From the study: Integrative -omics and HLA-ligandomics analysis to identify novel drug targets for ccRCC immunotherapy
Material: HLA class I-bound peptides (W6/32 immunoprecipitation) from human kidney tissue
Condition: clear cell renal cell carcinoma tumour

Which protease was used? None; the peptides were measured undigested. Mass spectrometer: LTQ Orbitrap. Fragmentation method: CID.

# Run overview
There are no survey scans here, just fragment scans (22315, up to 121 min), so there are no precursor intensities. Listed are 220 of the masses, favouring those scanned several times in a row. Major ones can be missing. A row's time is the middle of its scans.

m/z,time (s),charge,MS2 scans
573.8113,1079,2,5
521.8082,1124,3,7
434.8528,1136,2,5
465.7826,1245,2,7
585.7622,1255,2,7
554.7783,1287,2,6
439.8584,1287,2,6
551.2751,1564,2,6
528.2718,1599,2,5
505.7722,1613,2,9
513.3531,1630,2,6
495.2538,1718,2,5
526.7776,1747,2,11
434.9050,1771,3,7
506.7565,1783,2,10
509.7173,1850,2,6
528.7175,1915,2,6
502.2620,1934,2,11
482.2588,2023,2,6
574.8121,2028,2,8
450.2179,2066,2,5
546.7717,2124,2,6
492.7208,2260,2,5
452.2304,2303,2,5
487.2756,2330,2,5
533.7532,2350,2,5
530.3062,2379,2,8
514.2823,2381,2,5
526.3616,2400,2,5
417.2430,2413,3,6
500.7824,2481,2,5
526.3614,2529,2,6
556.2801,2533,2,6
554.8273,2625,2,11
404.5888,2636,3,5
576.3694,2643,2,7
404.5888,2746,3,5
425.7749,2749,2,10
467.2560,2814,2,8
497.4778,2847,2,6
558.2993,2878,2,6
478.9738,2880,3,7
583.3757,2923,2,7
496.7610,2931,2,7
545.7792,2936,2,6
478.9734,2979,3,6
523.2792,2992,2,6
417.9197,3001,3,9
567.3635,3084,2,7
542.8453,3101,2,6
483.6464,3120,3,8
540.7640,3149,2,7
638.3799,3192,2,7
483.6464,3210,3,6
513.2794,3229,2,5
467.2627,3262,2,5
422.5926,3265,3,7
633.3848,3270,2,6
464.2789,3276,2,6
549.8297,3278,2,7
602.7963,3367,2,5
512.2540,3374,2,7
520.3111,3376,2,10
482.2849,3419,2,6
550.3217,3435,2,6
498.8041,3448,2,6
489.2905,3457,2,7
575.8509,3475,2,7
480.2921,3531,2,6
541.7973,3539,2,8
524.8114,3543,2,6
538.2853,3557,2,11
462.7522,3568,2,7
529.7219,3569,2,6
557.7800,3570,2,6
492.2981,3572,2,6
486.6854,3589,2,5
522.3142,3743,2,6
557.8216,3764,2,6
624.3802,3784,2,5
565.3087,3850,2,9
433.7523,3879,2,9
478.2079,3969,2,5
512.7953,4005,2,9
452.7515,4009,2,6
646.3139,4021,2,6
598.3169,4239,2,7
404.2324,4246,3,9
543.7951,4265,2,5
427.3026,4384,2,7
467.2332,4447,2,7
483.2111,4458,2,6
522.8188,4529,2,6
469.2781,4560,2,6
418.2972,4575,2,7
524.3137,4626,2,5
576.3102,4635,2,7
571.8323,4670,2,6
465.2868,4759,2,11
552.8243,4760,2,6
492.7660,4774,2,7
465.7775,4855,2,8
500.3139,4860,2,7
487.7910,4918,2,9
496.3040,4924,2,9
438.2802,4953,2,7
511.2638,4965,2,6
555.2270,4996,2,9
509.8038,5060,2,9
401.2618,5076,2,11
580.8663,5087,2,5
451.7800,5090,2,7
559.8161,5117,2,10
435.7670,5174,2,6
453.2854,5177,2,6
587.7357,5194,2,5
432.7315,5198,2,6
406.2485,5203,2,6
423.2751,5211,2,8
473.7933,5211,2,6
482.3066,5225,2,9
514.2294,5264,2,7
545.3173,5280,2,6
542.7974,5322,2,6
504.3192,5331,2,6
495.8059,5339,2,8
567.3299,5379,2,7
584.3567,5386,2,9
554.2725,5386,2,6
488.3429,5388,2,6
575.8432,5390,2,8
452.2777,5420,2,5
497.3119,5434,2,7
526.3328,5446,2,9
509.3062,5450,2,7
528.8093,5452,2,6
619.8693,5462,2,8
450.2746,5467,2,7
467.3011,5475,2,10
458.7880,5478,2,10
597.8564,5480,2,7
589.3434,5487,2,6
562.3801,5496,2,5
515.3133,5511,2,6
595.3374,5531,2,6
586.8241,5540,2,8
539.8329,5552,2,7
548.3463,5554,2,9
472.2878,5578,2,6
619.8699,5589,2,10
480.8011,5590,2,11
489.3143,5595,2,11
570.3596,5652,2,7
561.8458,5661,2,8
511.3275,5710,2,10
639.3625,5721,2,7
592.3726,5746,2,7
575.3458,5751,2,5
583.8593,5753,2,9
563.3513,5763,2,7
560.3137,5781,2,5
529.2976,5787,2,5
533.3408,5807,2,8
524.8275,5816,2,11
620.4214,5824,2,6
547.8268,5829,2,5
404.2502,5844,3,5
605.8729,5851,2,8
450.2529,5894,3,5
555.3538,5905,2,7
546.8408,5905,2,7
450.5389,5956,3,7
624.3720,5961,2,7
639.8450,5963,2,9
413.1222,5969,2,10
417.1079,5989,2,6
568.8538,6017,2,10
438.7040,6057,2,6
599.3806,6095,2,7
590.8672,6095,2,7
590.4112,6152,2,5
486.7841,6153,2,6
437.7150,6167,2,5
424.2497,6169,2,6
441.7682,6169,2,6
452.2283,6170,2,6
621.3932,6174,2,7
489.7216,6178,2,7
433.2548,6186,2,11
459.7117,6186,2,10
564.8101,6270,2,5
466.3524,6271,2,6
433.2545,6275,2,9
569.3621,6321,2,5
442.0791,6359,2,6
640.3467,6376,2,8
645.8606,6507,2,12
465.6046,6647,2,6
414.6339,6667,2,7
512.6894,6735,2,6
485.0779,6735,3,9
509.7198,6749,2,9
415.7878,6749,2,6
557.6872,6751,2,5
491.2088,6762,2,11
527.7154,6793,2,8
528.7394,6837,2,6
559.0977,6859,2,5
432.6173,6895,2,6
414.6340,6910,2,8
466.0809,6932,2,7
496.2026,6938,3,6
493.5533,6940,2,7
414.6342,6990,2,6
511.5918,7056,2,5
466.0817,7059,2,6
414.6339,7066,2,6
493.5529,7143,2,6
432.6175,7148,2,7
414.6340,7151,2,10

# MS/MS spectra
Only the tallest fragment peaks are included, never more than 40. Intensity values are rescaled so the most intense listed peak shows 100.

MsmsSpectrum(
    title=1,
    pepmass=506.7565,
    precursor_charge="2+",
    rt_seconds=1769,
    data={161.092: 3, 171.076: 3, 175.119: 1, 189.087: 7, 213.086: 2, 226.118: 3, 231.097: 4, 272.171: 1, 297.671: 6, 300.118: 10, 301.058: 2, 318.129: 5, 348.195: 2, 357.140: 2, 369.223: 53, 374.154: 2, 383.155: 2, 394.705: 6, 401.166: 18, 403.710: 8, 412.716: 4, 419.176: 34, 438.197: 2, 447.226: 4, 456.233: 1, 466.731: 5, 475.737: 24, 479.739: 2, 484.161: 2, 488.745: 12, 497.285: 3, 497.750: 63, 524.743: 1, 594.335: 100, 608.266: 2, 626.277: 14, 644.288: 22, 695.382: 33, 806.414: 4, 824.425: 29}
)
Peaks accounted for: y1+ (175.119) | y2+ (272.171) | y3+ (369.223) | y4+ (497.285) | y5+ (594.335) | y5++ (297.671) | y6+ (695.382) | y6++ (348.195) | y7+ (824.425) | y7++ (412.716) | y8++ (456.233) | b2+ (189.087) | b3+ (318.129) | b4+ (419.176) | b6+ (644.288) | y7-H2O+ (806.414) | y7-H2O++ (403.710) | y8-H2O++ (447.226) | b2-H2O+ (171.076) | b3-H2O+ (300.118) | b4-H2O+ (401.166) | b6-H2O+ (626.277) | a2+ (161.092) | prec-H2O++ (497.750) | internal-ET-H2O (213.086) | internal-PQ (226.118) | internal-ET (231.097)
Candidate peptides:
#1 TSETPQPPR, 0.99
Source protein: Mortality factor 4-like protein 1 (MORF4L1, Q9UBU8)

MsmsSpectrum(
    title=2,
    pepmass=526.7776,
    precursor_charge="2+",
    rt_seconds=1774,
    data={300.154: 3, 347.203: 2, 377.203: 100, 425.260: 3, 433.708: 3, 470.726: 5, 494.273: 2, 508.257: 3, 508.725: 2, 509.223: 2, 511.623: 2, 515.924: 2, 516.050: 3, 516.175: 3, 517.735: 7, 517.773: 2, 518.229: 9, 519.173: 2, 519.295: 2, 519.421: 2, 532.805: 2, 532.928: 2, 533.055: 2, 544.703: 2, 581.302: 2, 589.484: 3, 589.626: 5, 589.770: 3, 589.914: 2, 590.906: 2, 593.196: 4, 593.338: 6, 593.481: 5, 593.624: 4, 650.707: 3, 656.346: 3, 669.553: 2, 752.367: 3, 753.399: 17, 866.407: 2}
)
Peaks accounted for: y5+ (656.346) | y6+ (753.399) | y6++ (377.203) | b3+ (300.154) | prec-H2O++ (517.773)
Candidate peptides:
#1 EGIPPQQQR, 0.65
#2 anything else, 0.35
Source protein: Ubiquitin-like protein NEDD8 (NEDD8, Q15843), if the peptide is right

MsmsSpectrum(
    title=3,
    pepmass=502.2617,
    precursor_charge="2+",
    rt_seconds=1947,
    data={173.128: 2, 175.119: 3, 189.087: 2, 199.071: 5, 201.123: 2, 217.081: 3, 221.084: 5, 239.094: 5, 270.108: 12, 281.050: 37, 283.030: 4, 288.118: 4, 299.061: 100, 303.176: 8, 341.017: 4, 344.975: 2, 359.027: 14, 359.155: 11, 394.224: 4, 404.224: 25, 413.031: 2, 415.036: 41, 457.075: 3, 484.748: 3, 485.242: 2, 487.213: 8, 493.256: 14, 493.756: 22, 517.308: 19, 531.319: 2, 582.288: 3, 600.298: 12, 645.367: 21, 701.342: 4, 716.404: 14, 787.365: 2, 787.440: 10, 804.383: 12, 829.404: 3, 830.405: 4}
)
Peaks accounted for: y1+ (175.119) | y2+ (303.176) | y3+ (404.224) | y4+ (517.308) | y5+ (645.367) | y6+ (716.404) | y7+ (787.440) | y7++ (394.224) | b2+ (217.081) | b3+ (288.118) | b4+ (359.155) | b5+ (487.213) | b6+ (600.298) | b7+ (701.342) | b8+ (829.404) | b2-H2O+ (199.071) | b3-H2O+ (270.108) | b6-H2O+ (582.288) | a2+ (189.087) | prec-H2O++ (493.256)
Candidate peptides:
#1 DTAAQITQR, 0.99
Source protein: HLA class I histocompatibility antigen, B alpha chain (HLA-B, P01889) (or a close relative)

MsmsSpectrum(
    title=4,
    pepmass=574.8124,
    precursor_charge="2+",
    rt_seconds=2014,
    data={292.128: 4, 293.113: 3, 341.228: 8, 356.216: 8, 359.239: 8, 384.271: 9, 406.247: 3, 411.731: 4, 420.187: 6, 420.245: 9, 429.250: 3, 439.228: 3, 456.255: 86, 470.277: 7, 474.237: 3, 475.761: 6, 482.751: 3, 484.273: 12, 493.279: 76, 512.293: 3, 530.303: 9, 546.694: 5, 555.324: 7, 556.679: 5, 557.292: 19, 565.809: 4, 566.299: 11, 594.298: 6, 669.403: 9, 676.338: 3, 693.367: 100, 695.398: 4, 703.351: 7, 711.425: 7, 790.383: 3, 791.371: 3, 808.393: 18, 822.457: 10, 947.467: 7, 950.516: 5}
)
Peaks accounted for: y4+ (594.298) | y5+ (693.367) | y6+ (808.393) | y7++ (482.751) | b3+ (341.228) | b4+ (456.255) | b5+ (555.324) | b6+ (711.425) | b6++ (356.216) | b7++ (420.245) | b8++ (484.273) | y2-H2O+ (292.128) | y2-NH3+ (293.113) | y3-H2O+ (420.187) | y5-NH3+ (676.338) | y6-H2O+ (790.383) | y6-NH3+ (791.371) | y7-NH3+ (947.467) | y7-NH3++ (474.237) | b4-NH3+ (439.228) | b7-NH3+ (822.457) | b7-NH3++ (411.731) | b8-NH3+ (950.516) | b8-NH3++ (475.761) | prec-H2O++ (565.809) | prec-NH3++ (566.299) | internal-VRQQ (512.293)
Candidate peptides:
#1 ALRDVRQQY, 0.99
Source protein: Vimentin (VIM, P08670)

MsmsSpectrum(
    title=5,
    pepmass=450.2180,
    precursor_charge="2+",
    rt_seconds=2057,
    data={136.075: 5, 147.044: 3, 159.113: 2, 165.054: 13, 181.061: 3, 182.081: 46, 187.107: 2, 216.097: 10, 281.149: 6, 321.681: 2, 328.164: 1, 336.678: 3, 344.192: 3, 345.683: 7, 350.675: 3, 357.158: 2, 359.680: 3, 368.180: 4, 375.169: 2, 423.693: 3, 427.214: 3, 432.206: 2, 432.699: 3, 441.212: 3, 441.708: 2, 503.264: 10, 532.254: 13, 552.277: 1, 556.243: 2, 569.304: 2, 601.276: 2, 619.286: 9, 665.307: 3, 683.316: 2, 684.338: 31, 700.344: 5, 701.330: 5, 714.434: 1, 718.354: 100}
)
Peaks accounted for: y1+ (182.081) | y2+ (281.149) | y3+ (368.180) | y5+ (556.243) | y6+ (684.338) | b2+ (216.097) | b3+ (344.192) | b5+ (532.254) | b6+ (619.286) | b7+ (718.354) | b7++ (359.680) | b6-H2O+ (601.276) | b7-H2O+ (700.344) | b7-NH3+ (701.330) | b7-H2O++ (350.675) | prec-H2O++ (441.212) | prec-NH3++ (441.708) | internal-SV-CO (159.113) | internal-SV (187.107) | internal-GMSV (375.169) | immonium Y (136.075)
Candidate peptides:
#1 SQKGMSVY, 0.99
Source protein: Calponin-3 (CNN3, Q15417)

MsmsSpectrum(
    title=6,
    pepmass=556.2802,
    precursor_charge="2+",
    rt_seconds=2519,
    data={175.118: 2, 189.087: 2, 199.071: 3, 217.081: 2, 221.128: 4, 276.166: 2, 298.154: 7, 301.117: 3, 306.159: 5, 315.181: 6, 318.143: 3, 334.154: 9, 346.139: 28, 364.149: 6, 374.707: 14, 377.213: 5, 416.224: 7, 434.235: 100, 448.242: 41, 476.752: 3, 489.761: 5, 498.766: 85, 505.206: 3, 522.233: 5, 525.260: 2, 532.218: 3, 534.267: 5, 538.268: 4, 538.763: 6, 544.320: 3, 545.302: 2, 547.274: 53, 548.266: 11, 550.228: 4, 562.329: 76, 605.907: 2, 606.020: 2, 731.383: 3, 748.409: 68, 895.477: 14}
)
Peaks accounted for: y1+ (175.118) | y2+ (276.166) | y3+ (377.213) | y4+ (434.235) | y5+ (562.329) | y6+ (748.409) | y6++ (374.707) | y7+ (895.477) | y7++ (448.242) | y8++ (498.766) | b2+ (217.081) | b3+ (364.149) | b4+ (550.228) | y4-H2O+ (416.224) | y5-H2O+ (544.320) | y5-NH3+ (545.302) | y6-NH3+ (731.383) | y8-H2O++ (489.761) | b2-H2O+ (199.071) | b3-H2O+ (346.139) | b4-H2O+ (532.218) | a2+ (189.087) | a4+ (522.233) | prec-H2O++ (547.274) | internal-FW-CO (306.159) | internal-WK (315.181) | internal-FW (334.154)
Candidate peptides:
#1 DTFWKGTTR, 0.99
Source protein: Scaffold protein ILK (ILK, Q13418)

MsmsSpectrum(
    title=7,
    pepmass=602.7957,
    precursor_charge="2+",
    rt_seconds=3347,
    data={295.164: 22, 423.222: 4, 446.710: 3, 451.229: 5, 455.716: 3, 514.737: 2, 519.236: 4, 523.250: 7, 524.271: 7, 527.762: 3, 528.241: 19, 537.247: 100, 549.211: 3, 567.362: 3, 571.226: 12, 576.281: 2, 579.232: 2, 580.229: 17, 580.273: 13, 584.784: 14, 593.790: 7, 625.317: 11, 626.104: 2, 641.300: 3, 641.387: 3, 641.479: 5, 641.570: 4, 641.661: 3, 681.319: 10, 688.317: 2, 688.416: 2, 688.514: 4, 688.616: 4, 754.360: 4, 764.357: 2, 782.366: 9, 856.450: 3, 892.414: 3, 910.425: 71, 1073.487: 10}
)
Peaks accounted for: y2+ (295.164) | y3+ (423.222) | y4+ (524.271) | y5+ (625.317) | y6+ (754.360) | b4+ (451.229) | b5+ (580.273) | b6+ (681.319) | b7+ (782.366) | b8+ (910.425) | b8++ (455.716) | b9+ (1073.487) | b9++ (537.247) | b7-H2O+ (764.357) | b8-H2O+ (892.414) | b8-H2O++ (446.710) | b9-H2O++ (528.241) | prec-H2O++ (593.790)
Candidate peptides:
#1 HEALETTQYL, 0.99
Source protein: Collagen alpha-2(VI) chain (COL6A2, P12110)

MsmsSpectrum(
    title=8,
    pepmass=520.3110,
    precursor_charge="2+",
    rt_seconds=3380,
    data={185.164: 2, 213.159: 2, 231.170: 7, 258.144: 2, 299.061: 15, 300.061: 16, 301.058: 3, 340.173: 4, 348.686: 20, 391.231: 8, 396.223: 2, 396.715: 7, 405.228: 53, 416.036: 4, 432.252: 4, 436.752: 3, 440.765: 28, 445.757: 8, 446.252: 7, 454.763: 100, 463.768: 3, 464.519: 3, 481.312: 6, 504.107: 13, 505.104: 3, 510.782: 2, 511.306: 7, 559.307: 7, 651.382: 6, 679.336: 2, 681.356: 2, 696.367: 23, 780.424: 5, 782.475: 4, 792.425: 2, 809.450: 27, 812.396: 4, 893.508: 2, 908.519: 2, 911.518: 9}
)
Peaks accounted for: y2+ (231.170) | y4+ (481.312) | y7+ (782.475) | y8+ (911.518) | b2+ (258.144) | b5+ (559.307) | b6+ (696.367) | b6++ (348.686) | b7+ (809.450) | b7++ (405.228) | b8+ (908.519) | b8++ (454.763) | y2-H2O+ (213.159) | y8-H2O+ (893.508) | b6-NH3+ (679.336) | b6-NH3++ (340.173) | b7-NH3+ (792.425) | b7-H2O++ (396.223) | b7-NH3++ (396.715) | b8-H2O++ (445.757) | b8-NH3++ (446.252) | prec-H2O++ (511.306)
Candidate peptides:
#1 KESTLHLVL, 0.99
Source protein: Ubiquitin-ribosomal protein eL40 fusion protein (UBA52, P62987) (or a close relative)

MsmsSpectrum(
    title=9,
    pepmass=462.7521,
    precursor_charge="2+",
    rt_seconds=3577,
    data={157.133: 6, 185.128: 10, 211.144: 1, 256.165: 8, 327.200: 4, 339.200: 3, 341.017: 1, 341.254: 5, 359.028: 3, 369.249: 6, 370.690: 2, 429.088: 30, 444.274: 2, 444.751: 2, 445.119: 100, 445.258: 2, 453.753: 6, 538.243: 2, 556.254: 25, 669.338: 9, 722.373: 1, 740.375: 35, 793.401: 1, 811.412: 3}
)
Peaks accounted for: y5+ (556.254) | y6+ (669.338) | y7+ (740.375) | y7++ (370.690) | y8+ (811.412) | b2+ (185.128) | b3+ (256.165) | b4+ (369.249) | b8+ (793.401) | y5-H2O+ (538.243) | a2+ (157.133) | a4+ (341.254) | internal-LP (211.144)
Candidate peptides:
#1 LAALPHSCL, 0.99
Source protein: Regulator of G-protein signaling 5 (RGS5, O15539)

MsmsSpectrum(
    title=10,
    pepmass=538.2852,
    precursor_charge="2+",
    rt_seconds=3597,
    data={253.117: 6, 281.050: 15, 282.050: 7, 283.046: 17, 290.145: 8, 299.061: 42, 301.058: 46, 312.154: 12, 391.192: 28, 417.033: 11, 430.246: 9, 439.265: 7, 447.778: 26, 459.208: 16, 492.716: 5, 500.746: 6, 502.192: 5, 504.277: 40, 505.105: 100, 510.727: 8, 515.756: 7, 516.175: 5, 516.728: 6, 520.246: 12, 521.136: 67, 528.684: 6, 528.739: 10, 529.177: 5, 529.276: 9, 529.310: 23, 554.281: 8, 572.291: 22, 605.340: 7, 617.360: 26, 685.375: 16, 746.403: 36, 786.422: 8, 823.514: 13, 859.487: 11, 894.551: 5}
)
Peaks accounted for: y2+ (290.145) | y3+ (391.192) | y4+ (504.277) | y5+ (617.360) | y6+ (746.403) | y7+ (859.487) | y7++ (430.246) | b4+ (459.208) | b5+ (572.291) | b6+ (685.375) | b7+ (786.422) | b3-H2O+ (312.154) | b5-H2O+ (554.281) | prec-H2O++ (529.276)
Candidate peptides:
#1 DTIEIITDR, 0.99
Source protein: Heterogeneous nuclear ribonucleoproteins A2/B1 (HNRNPA2B1, P22626)

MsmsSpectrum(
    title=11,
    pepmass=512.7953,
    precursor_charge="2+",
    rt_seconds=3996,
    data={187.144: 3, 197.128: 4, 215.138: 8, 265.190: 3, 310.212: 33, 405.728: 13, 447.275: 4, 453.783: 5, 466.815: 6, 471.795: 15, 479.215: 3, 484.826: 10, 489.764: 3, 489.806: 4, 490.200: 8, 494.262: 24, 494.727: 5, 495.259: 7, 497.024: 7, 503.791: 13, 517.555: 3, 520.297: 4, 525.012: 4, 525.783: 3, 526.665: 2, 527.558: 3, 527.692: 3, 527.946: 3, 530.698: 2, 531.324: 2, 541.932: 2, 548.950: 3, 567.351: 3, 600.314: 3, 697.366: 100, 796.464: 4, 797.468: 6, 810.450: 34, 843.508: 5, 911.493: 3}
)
Peaks accounted for: y5+ (600.314) | y6+ (697.366) | y7+ (810.450) | y7++ (405.728) | y8+ (911.493) | b2+ (215.138) | b8+ (843.508) | b2-H2O+ (197.128) | b3-H2O+ (310.212) | a2+ (187.144) | prec-H2O++ (503.791)
Candidate peptides:
#1 ITIPPHLAY, 0.99
Source protein: Peptidyl-prolyl cis-trans isomerase FKBP10 (FKBP10, Q96AY3)

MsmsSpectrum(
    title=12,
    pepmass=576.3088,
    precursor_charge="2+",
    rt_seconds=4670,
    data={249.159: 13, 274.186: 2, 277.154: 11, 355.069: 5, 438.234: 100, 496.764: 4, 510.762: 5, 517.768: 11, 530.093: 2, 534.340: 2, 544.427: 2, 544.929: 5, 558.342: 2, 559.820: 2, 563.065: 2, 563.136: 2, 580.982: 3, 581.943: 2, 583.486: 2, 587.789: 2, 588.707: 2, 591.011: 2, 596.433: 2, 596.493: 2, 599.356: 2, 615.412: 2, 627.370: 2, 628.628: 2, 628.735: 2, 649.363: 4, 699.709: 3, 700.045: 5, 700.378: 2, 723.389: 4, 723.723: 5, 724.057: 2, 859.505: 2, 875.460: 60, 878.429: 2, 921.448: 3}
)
Peaks accounted for: y2+ (274.186) | y4+ (534.340) | y5+ (649.363) | y7+ (875.460) | y7++ (438.234) | b2+ (277.154) | b7+ (878.429) | b8++ (517.768) | a2+ (249.159)
Candidate peptides:
#1 YLPEDFIRV, 0.99
Source protein: Interleukin-1 receptor-associated kinase-like 2 (IRAK2, O43187)

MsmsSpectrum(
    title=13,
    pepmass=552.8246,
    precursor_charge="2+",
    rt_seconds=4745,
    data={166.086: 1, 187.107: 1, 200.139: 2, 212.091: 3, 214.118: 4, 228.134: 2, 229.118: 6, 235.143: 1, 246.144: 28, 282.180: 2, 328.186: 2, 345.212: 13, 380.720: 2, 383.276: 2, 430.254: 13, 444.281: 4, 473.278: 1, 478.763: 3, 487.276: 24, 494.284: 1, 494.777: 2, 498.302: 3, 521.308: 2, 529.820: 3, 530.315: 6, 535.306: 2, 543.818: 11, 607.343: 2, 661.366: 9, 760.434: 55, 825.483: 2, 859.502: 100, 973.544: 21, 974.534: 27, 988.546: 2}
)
Peaks accounted for: y2+ (246.144) | y3+ (345.212) | y4+ (444.281) | y5+ (607.343) | b3+ (383.276) | b4+ (498.302) | b5+ (661.366) | b6+ (760.434) | b6++ (380.720) | b7+ (859.502) | b7++ (430.254) | b8+ (973.544) | b8++ (487.276) | y2-H2O+ (228.134) | y2-NH3+ (229.118) | y3-NH3+ (328.186) | b8-NH3++ (478.763) | prec-H2O++ (543.818) | internal-VN (214.118)
Candidate peptides:
#1 RLLDYVVNI, 0.99
Source protein: KN motif and ankyrin repeat domain-containing protein 2 (KANK2, Q63ZY3)

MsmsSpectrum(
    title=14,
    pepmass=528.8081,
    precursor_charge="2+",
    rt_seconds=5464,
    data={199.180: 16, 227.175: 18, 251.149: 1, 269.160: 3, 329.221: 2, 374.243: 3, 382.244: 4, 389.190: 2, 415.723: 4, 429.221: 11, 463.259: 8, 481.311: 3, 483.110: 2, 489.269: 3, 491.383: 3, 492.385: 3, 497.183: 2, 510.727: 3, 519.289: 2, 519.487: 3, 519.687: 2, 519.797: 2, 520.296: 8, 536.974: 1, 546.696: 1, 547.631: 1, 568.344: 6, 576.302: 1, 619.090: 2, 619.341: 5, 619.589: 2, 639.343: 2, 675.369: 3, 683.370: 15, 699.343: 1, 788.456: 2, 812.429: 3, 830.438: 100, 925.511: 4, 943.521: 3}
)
Peaks accounted for: y2+ (269.160) | y3+ (382.244) | y4+ (481.311) | y5+ (568.344) | y6+ (683.370) | y7+ (830.438) | y7++ (415.723) | y8+ (943.521) | b2+ (227.175) | b3+ (374.243) | b4+ (489.269) | b5+ (576.302) | b6+ (675.369) | b7+ (788.456) | b8+ (925.511) | b8++ (463.259) | y2-H2O+ (251.149) | y7-H2O+ (812.429) | a2+ (199.180) | prec-H2O++ (519.797) | prec-NH3++ (520.296)
Candidate peptides:
#1 LLFDSVIHL, 0.99
Source protein: Group XIIA secretory phospholipase A2 (PLA2G12A, Q9BZM1)

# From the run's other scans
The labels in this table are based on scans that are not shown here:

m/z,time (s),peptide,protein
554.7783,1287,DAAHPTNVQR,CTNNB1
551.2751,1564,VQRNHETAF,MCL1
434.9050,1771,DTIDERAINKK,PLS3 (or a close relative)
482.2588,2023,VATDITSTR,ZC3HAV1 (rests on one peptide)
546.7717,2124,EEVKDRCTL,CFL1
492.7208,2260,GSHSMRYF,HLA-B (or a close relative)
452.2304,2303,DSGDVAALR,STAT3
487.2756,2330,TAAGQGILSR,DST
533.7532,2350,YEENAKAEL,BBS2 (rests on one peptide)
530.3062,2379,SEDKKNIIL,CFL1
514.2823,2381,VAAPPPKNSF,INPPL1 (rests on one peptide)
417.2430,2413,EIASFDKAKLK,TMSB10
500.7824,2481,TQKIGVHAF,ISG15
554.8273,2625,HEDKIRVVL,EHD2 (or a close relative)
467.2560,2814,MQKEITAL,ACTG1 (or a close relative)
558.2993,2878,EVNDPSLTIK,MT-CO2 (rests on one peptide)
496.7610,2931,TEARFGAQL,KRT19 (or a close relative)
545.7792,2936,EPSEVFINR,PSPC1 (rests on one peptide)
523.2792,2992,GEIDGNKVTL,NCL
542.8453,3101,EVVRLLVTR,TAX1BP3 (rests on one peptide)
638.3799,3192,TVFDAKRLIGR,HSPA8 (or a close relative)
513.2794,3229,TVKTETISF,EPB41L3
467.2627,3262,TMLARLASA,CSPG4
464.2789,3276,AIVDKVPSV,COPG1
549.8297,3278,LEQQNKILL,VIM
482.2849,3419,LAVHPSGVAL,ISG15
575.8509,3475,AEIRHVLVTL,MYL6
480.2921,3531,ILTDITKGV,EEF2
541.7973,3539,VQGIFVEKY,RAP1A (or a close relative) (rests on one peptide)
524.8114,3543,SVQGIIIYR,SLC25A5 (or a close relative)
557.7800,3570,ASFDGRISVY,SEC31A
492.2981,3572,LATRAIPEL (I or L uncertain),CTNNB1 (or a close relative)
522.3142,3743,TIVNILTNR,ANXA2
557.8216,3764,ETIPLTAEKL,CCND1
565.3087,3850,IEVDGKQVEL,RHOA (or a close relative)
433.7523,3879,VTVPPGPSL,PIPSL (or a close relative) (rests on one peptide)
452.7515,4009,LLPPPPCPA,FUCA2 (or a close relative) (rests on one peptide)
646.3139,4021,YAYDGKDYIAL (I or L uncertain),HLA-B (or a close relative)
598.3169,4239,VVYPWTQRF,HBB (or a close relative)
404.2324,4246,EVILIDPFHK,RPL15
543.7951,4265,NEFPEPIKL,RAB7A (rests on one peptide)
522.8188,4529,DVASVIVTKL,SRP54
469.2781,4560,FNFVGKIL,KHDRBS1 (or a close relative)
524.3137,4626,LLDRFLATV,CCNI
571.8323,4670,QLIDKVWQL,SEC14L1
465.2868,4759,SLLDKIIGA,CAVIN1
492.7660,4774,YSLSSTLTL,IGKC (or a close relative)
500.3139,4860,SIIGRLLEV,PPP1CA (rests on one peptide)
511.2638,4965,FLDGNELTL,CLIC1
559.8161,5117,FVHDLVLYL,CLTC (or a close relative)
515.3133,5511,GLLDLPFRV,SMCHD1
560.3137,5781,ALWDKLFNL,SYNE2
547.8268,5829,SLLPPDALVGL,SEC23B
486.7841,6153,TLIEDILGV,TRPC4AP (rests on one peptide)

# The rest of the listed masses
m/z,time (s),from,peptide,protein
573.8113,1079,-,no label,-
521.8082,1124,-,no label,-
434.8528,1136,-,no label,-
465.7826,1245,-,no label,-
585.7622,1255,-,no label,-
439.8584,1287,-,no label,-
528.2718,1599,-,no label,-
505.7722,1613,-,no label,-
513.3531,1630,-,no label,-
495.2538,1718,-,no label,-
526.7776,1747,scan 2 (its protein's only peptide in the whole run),EGIPPQQQR (uncertain),"NEDD8, if the peptide is right (rests on one peptide)"
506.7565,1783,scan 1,TSETPQPPR,MORF4L1
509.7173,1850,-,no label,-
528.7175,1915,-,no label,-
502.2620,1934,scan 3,DTAAQITQR,HLA-B (or a close relative)
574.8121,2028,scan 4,ALRDVRQQY,VIM
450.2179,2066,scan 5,SQKGMSVY,CNN3
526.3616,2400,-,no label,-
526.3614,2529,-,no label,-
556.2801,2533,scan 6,DTFWKGTTR,ILK
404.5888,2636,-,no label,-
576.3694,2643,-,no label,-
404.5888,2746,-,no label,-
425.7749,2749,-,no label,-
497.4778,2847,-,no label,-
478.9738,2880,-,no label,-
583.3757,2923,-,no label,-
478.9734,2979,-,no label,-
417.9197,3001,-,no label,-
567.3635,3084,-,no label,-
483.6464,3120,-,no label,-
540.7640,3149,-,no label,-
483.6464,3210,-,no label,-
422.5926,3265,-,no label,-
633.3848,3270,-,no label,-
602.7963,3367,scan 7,HEALETTQYL,COL6A2
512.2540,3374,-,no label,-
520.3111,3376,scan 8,KESTLHLVL,UBA52 (or a close relative)
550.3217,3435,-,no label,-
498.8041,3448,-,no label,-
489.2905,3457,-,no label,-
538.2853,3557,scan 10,DTIEIITDR,HNRNPA2B1
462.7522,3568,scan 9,LAALPHSCL,RGS5
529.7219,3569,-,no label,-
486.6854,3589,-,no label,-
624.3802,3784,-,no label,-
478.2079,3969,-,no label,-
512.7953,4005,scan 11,ITIPPHLAY,FKBP10
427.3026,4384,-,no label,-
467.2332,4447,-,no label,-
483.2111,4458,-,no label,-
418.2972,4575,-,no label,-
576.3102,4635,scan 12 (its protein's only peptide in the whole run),YLPEDFIRV,IRAK2 (rests on one peptide)
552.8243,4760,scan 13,RLLDYVVNI,KANK2
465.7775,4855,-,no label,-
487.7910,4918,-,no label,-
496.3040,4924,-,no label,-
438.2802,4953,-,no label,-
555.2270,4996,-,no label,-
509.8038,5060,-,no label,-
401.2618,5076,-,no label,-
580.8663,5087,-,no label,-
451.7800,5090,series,"likely an ethoxylated polymer, in a series with steps of C2H4O",-
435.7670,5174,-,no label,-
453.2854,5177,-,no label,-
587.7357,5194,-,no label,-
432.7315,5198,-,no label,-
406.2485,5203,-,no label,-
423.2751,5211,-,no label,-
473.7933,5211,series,"likely an ethoxylated polymer, in a series with steps of C2H4O",-
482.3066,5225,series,"likely an ethoxylated polymer, in a series with steps of C2H4O",-
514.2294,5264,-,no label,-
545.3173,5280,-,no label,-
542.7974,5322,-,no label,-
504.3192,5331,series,"likely an ethoxylated polymer, in a series with steps of C2H4O",-
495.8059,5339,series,"likely an ethoxylated polymer, in a series with steps of C2H4O",-
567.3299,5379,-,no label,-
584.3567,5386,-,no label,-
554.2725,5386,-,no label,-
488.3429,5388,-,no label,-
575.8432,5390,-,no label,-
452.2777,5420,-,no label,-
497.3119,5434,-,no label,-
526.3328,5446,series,"likely an ethoxylated polymer, in a series with steps of C2H4O",-
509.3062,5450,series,"likely an ethoxylated polymer, in a series with steps of C2H4O",-
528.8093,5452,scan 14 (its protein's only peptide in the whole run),LLFDSVIHL,PLA2G12A (rests on one peptide)
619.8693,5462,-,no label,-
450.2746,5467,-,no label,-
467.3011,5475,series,"likely an ethoxylated polymer, in a series with steps of C2H4O",-
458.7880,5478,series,"likely an ethoxylated polymer, in a series with steps of C2H4O",-
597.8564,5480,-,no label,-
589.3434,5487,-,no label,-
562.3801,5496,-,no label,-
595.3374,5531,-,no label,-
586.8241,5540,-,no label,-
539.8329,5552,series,"likely an ethoxylated polymer, in a series with steps of C2H4O",-
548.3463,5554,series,"likely an ethoxylated polymer, in a series with steps of C2H4O",-
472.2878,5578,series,"likely an ethoxylated polymer, in a series with steps of C2H4O",-
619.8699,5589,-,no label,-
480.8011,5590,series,"likely an ethoxylated polymer, in a series with steps of C2H4O",-
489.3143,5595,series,"likely an ethoxylated polymer, in a series with steps of C2H4O",-
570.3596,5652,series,"likely an ethoxylated polymer, in a series with steps of C2H4O",-
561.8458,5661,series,"likely an ethoxylated polymer, in a series with steps of C2H4O",-
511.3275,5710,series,"likely an ethoxylated polymer, in a series with steps of C2H4O",-
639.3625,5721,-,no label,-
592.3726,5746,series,"likely an ethoxylated polymer, in a series with steps of C2H4O",-
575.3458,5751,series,"likely an ethoxylated polymer, in a series with steps of C2H4O",-
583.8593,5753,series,"likely an ethoxylated polymer, in a series with steps of C2H4O",-
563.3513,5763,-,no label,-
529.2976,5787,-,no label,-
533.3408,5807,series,"likely an ethoxylated polymer, in a series with steps of C2H4O",-
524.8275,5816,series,"likely an ethoxylated polymer, in a series with steps of C2H4O",-
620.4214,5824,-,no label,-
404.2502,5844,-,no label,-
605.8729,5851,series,"likely an ethoxylated polymer, in a series with steps of C2H4O",-
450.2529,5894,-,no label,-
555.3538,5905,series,"likely an ethoxylated polymer, in a series with steps of C2H4O",-
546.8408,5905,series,"likely an ethoxylated polymer, in a series with steps of C2H4O",-
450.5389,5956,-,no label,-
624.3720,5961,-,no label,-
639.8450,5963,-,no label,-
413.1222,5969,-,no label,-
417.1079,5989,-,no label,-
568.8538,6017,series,"likely an ethoxylated polymer, in a series with steps of C2H4O",-
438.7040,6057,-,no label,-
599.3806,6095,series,"likely an ethoxylated polymer, in a series with steps of C2H4O",-
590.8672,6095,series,"likely an ethoxylated polymer, in a series with steps of C2H4O",-
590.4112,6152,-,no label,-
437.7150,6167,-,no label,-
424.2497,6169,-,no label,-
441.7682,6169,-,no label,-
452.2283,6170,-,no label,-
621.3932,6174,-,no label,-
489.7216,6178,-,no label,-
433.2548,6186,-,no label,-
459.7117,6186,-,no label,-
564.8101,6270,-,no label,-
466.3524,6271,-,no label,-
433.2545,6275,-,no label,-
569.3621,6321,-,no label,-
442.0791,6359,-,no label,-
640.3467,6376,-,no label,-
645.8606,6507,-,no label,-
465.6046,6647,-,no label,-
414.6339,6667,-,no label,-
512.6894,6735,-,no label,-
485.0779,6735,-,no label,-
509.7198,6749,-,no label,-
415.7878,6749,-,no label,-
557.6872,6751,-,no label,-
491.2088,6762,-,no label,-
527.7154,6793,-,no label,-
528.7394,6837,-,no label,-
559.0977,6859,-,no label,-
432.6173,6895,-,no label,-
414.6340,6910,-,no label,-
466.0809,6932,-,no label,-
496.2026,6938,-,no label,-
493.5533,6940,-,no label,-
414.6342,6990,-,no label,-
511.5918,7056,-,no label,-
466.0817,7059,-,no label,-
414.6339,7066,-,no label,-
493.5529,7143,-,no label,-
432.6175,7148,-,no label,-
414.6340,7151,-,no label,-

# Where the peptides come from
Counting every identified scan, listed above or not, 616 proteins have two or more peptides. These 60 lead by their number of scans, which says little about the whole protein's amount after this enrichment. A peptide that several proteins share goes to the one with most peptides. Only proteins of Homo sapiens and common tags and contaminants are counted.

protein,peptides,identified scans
"Vimentin (VIM, P08670)",24,73
"Actin, cytoplasmic 2 (ACTG1, P63261) (or a close relative)",20,62
"HLA class I histocompatibility antigen, B alpha chain (HLA-B, P01889)",10,41
"Filamin-A (FLNA, P21333)",15,35
"Heat shock protein HSP 90-beta (HSP90AB1, P08238) (or a close relative)",15,30
"Actin, alpha cardiac muscle 1 (ACTC1, P68032) (or a close relative)",6,29
"Talin-1 (TLN1, Q9Y490)",14,28
"Regulator of G-protein signaling 5 (RGS5, O15539)",8,26
"Plectin (PLEC, Q15149)",17,25
"Catenin beta-1 (CTNNB1, P35222)",12,24
"EH domain-containing protein 2 (EHD2, Q9NZN4)",6,24
"Neuroblast differentiation-associated protein AHNAK (AHNAK, Q09666)",13,23
"Mortality factor 4-like protein 1 (MORF4L1, Q9UBU8)",10,23
"Heterogeneous nuclear ribonucleoproteins A2/B1 (HNRNPA2B1, P22626)",8,23
"Basement membrane-specific heparan sulfate proteoglycan core protein (HSPG2, P98160)",12,22
"Transgelin (TAGLN, Q01995)",8,21
"Myosin-9 (MYH9, P35579)",13,20
"Fructose-bisphosphate aldolase A (ALDOA, P04075)",9,20
"Ubiquitin-ribosomal protein eL40 fusion protein (UBA52, P62987) (or a close relative)",5,20
"U5 small nuclear ribonucleoprotein 200 kDa helicase (SNRNP200, O75643)",11,19
"Heat shock cognate 71 kDa protein (HSPA8, P11142)",8,19
"Clathrin heavy chain 1 (CLTC, Q00610)",8,18
"Collagen alpha-2(VI) chain (COL6A2, P12110)",7,18
"Thioredoxin-interacting protein (TXNIP, Q9H3M7)",10,17
"Collagen alpha-3(VI) chain (COL6A3, P12111)",8,17
"SEC14-like protein 1 (SEC14L1, Q92503)",7,17
"Catenin alpha-1 (CTNNA1, P35221)",9,16
"Nucleolin (NCL, P19338)",6,16
"Plastin-3 (PLS3, P13797)",6,16
"Caveolae-associated protein 1 (CAVIN1, Q6NZI2)",4,16
"Hemoglobin subunit beta (HBB, P68871)",9,15
"Vigilin (HDLBP, Q00341)",9,14
"Cytoplasmic dynein 1 heavy chain 1 (DYNC1H1, Q14204)",8,14
"Elongation factor 2 (EEF2, P13639)",8,14
"Endothelial PAS domain-containing protein 1 (EPAS1, Q99814)",7,14
"Myosin light polypeptide 6 (MYL6, P60660)",5,14
"HLA class I histocompatibility antigen, alpha chain E (HLA-E, P13747)",5,14
"Spectrin beta chain, non-erythrocytic 1 (SPTBN1, Q01082)",10,13
"Filamin-B (FLNB, O75369)",8,13
"Eukaryotic translation initiation factor 4 gamma 1 (EIF4G1, Q04637)",7,13
"Alpha-actinin-1 (ACTN1, P12814)",6,13
"Prelamin-A/C (LMNA, P02545)",9,12
"Spectrin alpha chain, non-erythrocytic 1 (SPTAN1, Q13813)",9,12
"Nucleophosmin (NPM1, P06748)",6,12
"Eukaryotic translation initiation factor 3 subunit C-like protein (EIF3CL, B5ME19) (or a close relative)",5,12
"Histone H4 (H4C1, P62805)",5,12
"Induced myeloid leukemia cell differentiation protein Mcl-1 (MCL1, Q07820)",5,12
"Nesprin-2 (SYNE2, Q8WXH0)",5,12
"Protein transport protein Sec23B (SEC23B, Q15437)",5,12
"Perilipin-2 (PLIN2, Q99541)",4,12
"Calponin-3 (CNN3, Q15417)",4,12
"Signal transducer and activator of transcription 3 (STAT3, P40763)",4,12
"Cofilin-1 (CFL1, P23528)",3,12
"Peptidyl-prolyl cis-trans isomerase FKBP10 (FKBP10, Q96AY3)",3,12
"Transforming protein RhoA (RHOA, P61586)",2,12
"Hypoxia-inducible factor 1-alpha (HIF1A, Q16665)",9,11
"Ras GTPase-activating-like protein IQGAP1 (IQGAP1, P46940)",7,11
"Tubulin alpha-1A chain (TUBA1A, Q71U36) (or a close relative)",6,11
"Thymosin beta-10 (TMSB10, P63313)",6,11
"Histone H2A type 1-C (H2AC6, Q93077) (or a close relative)",5,11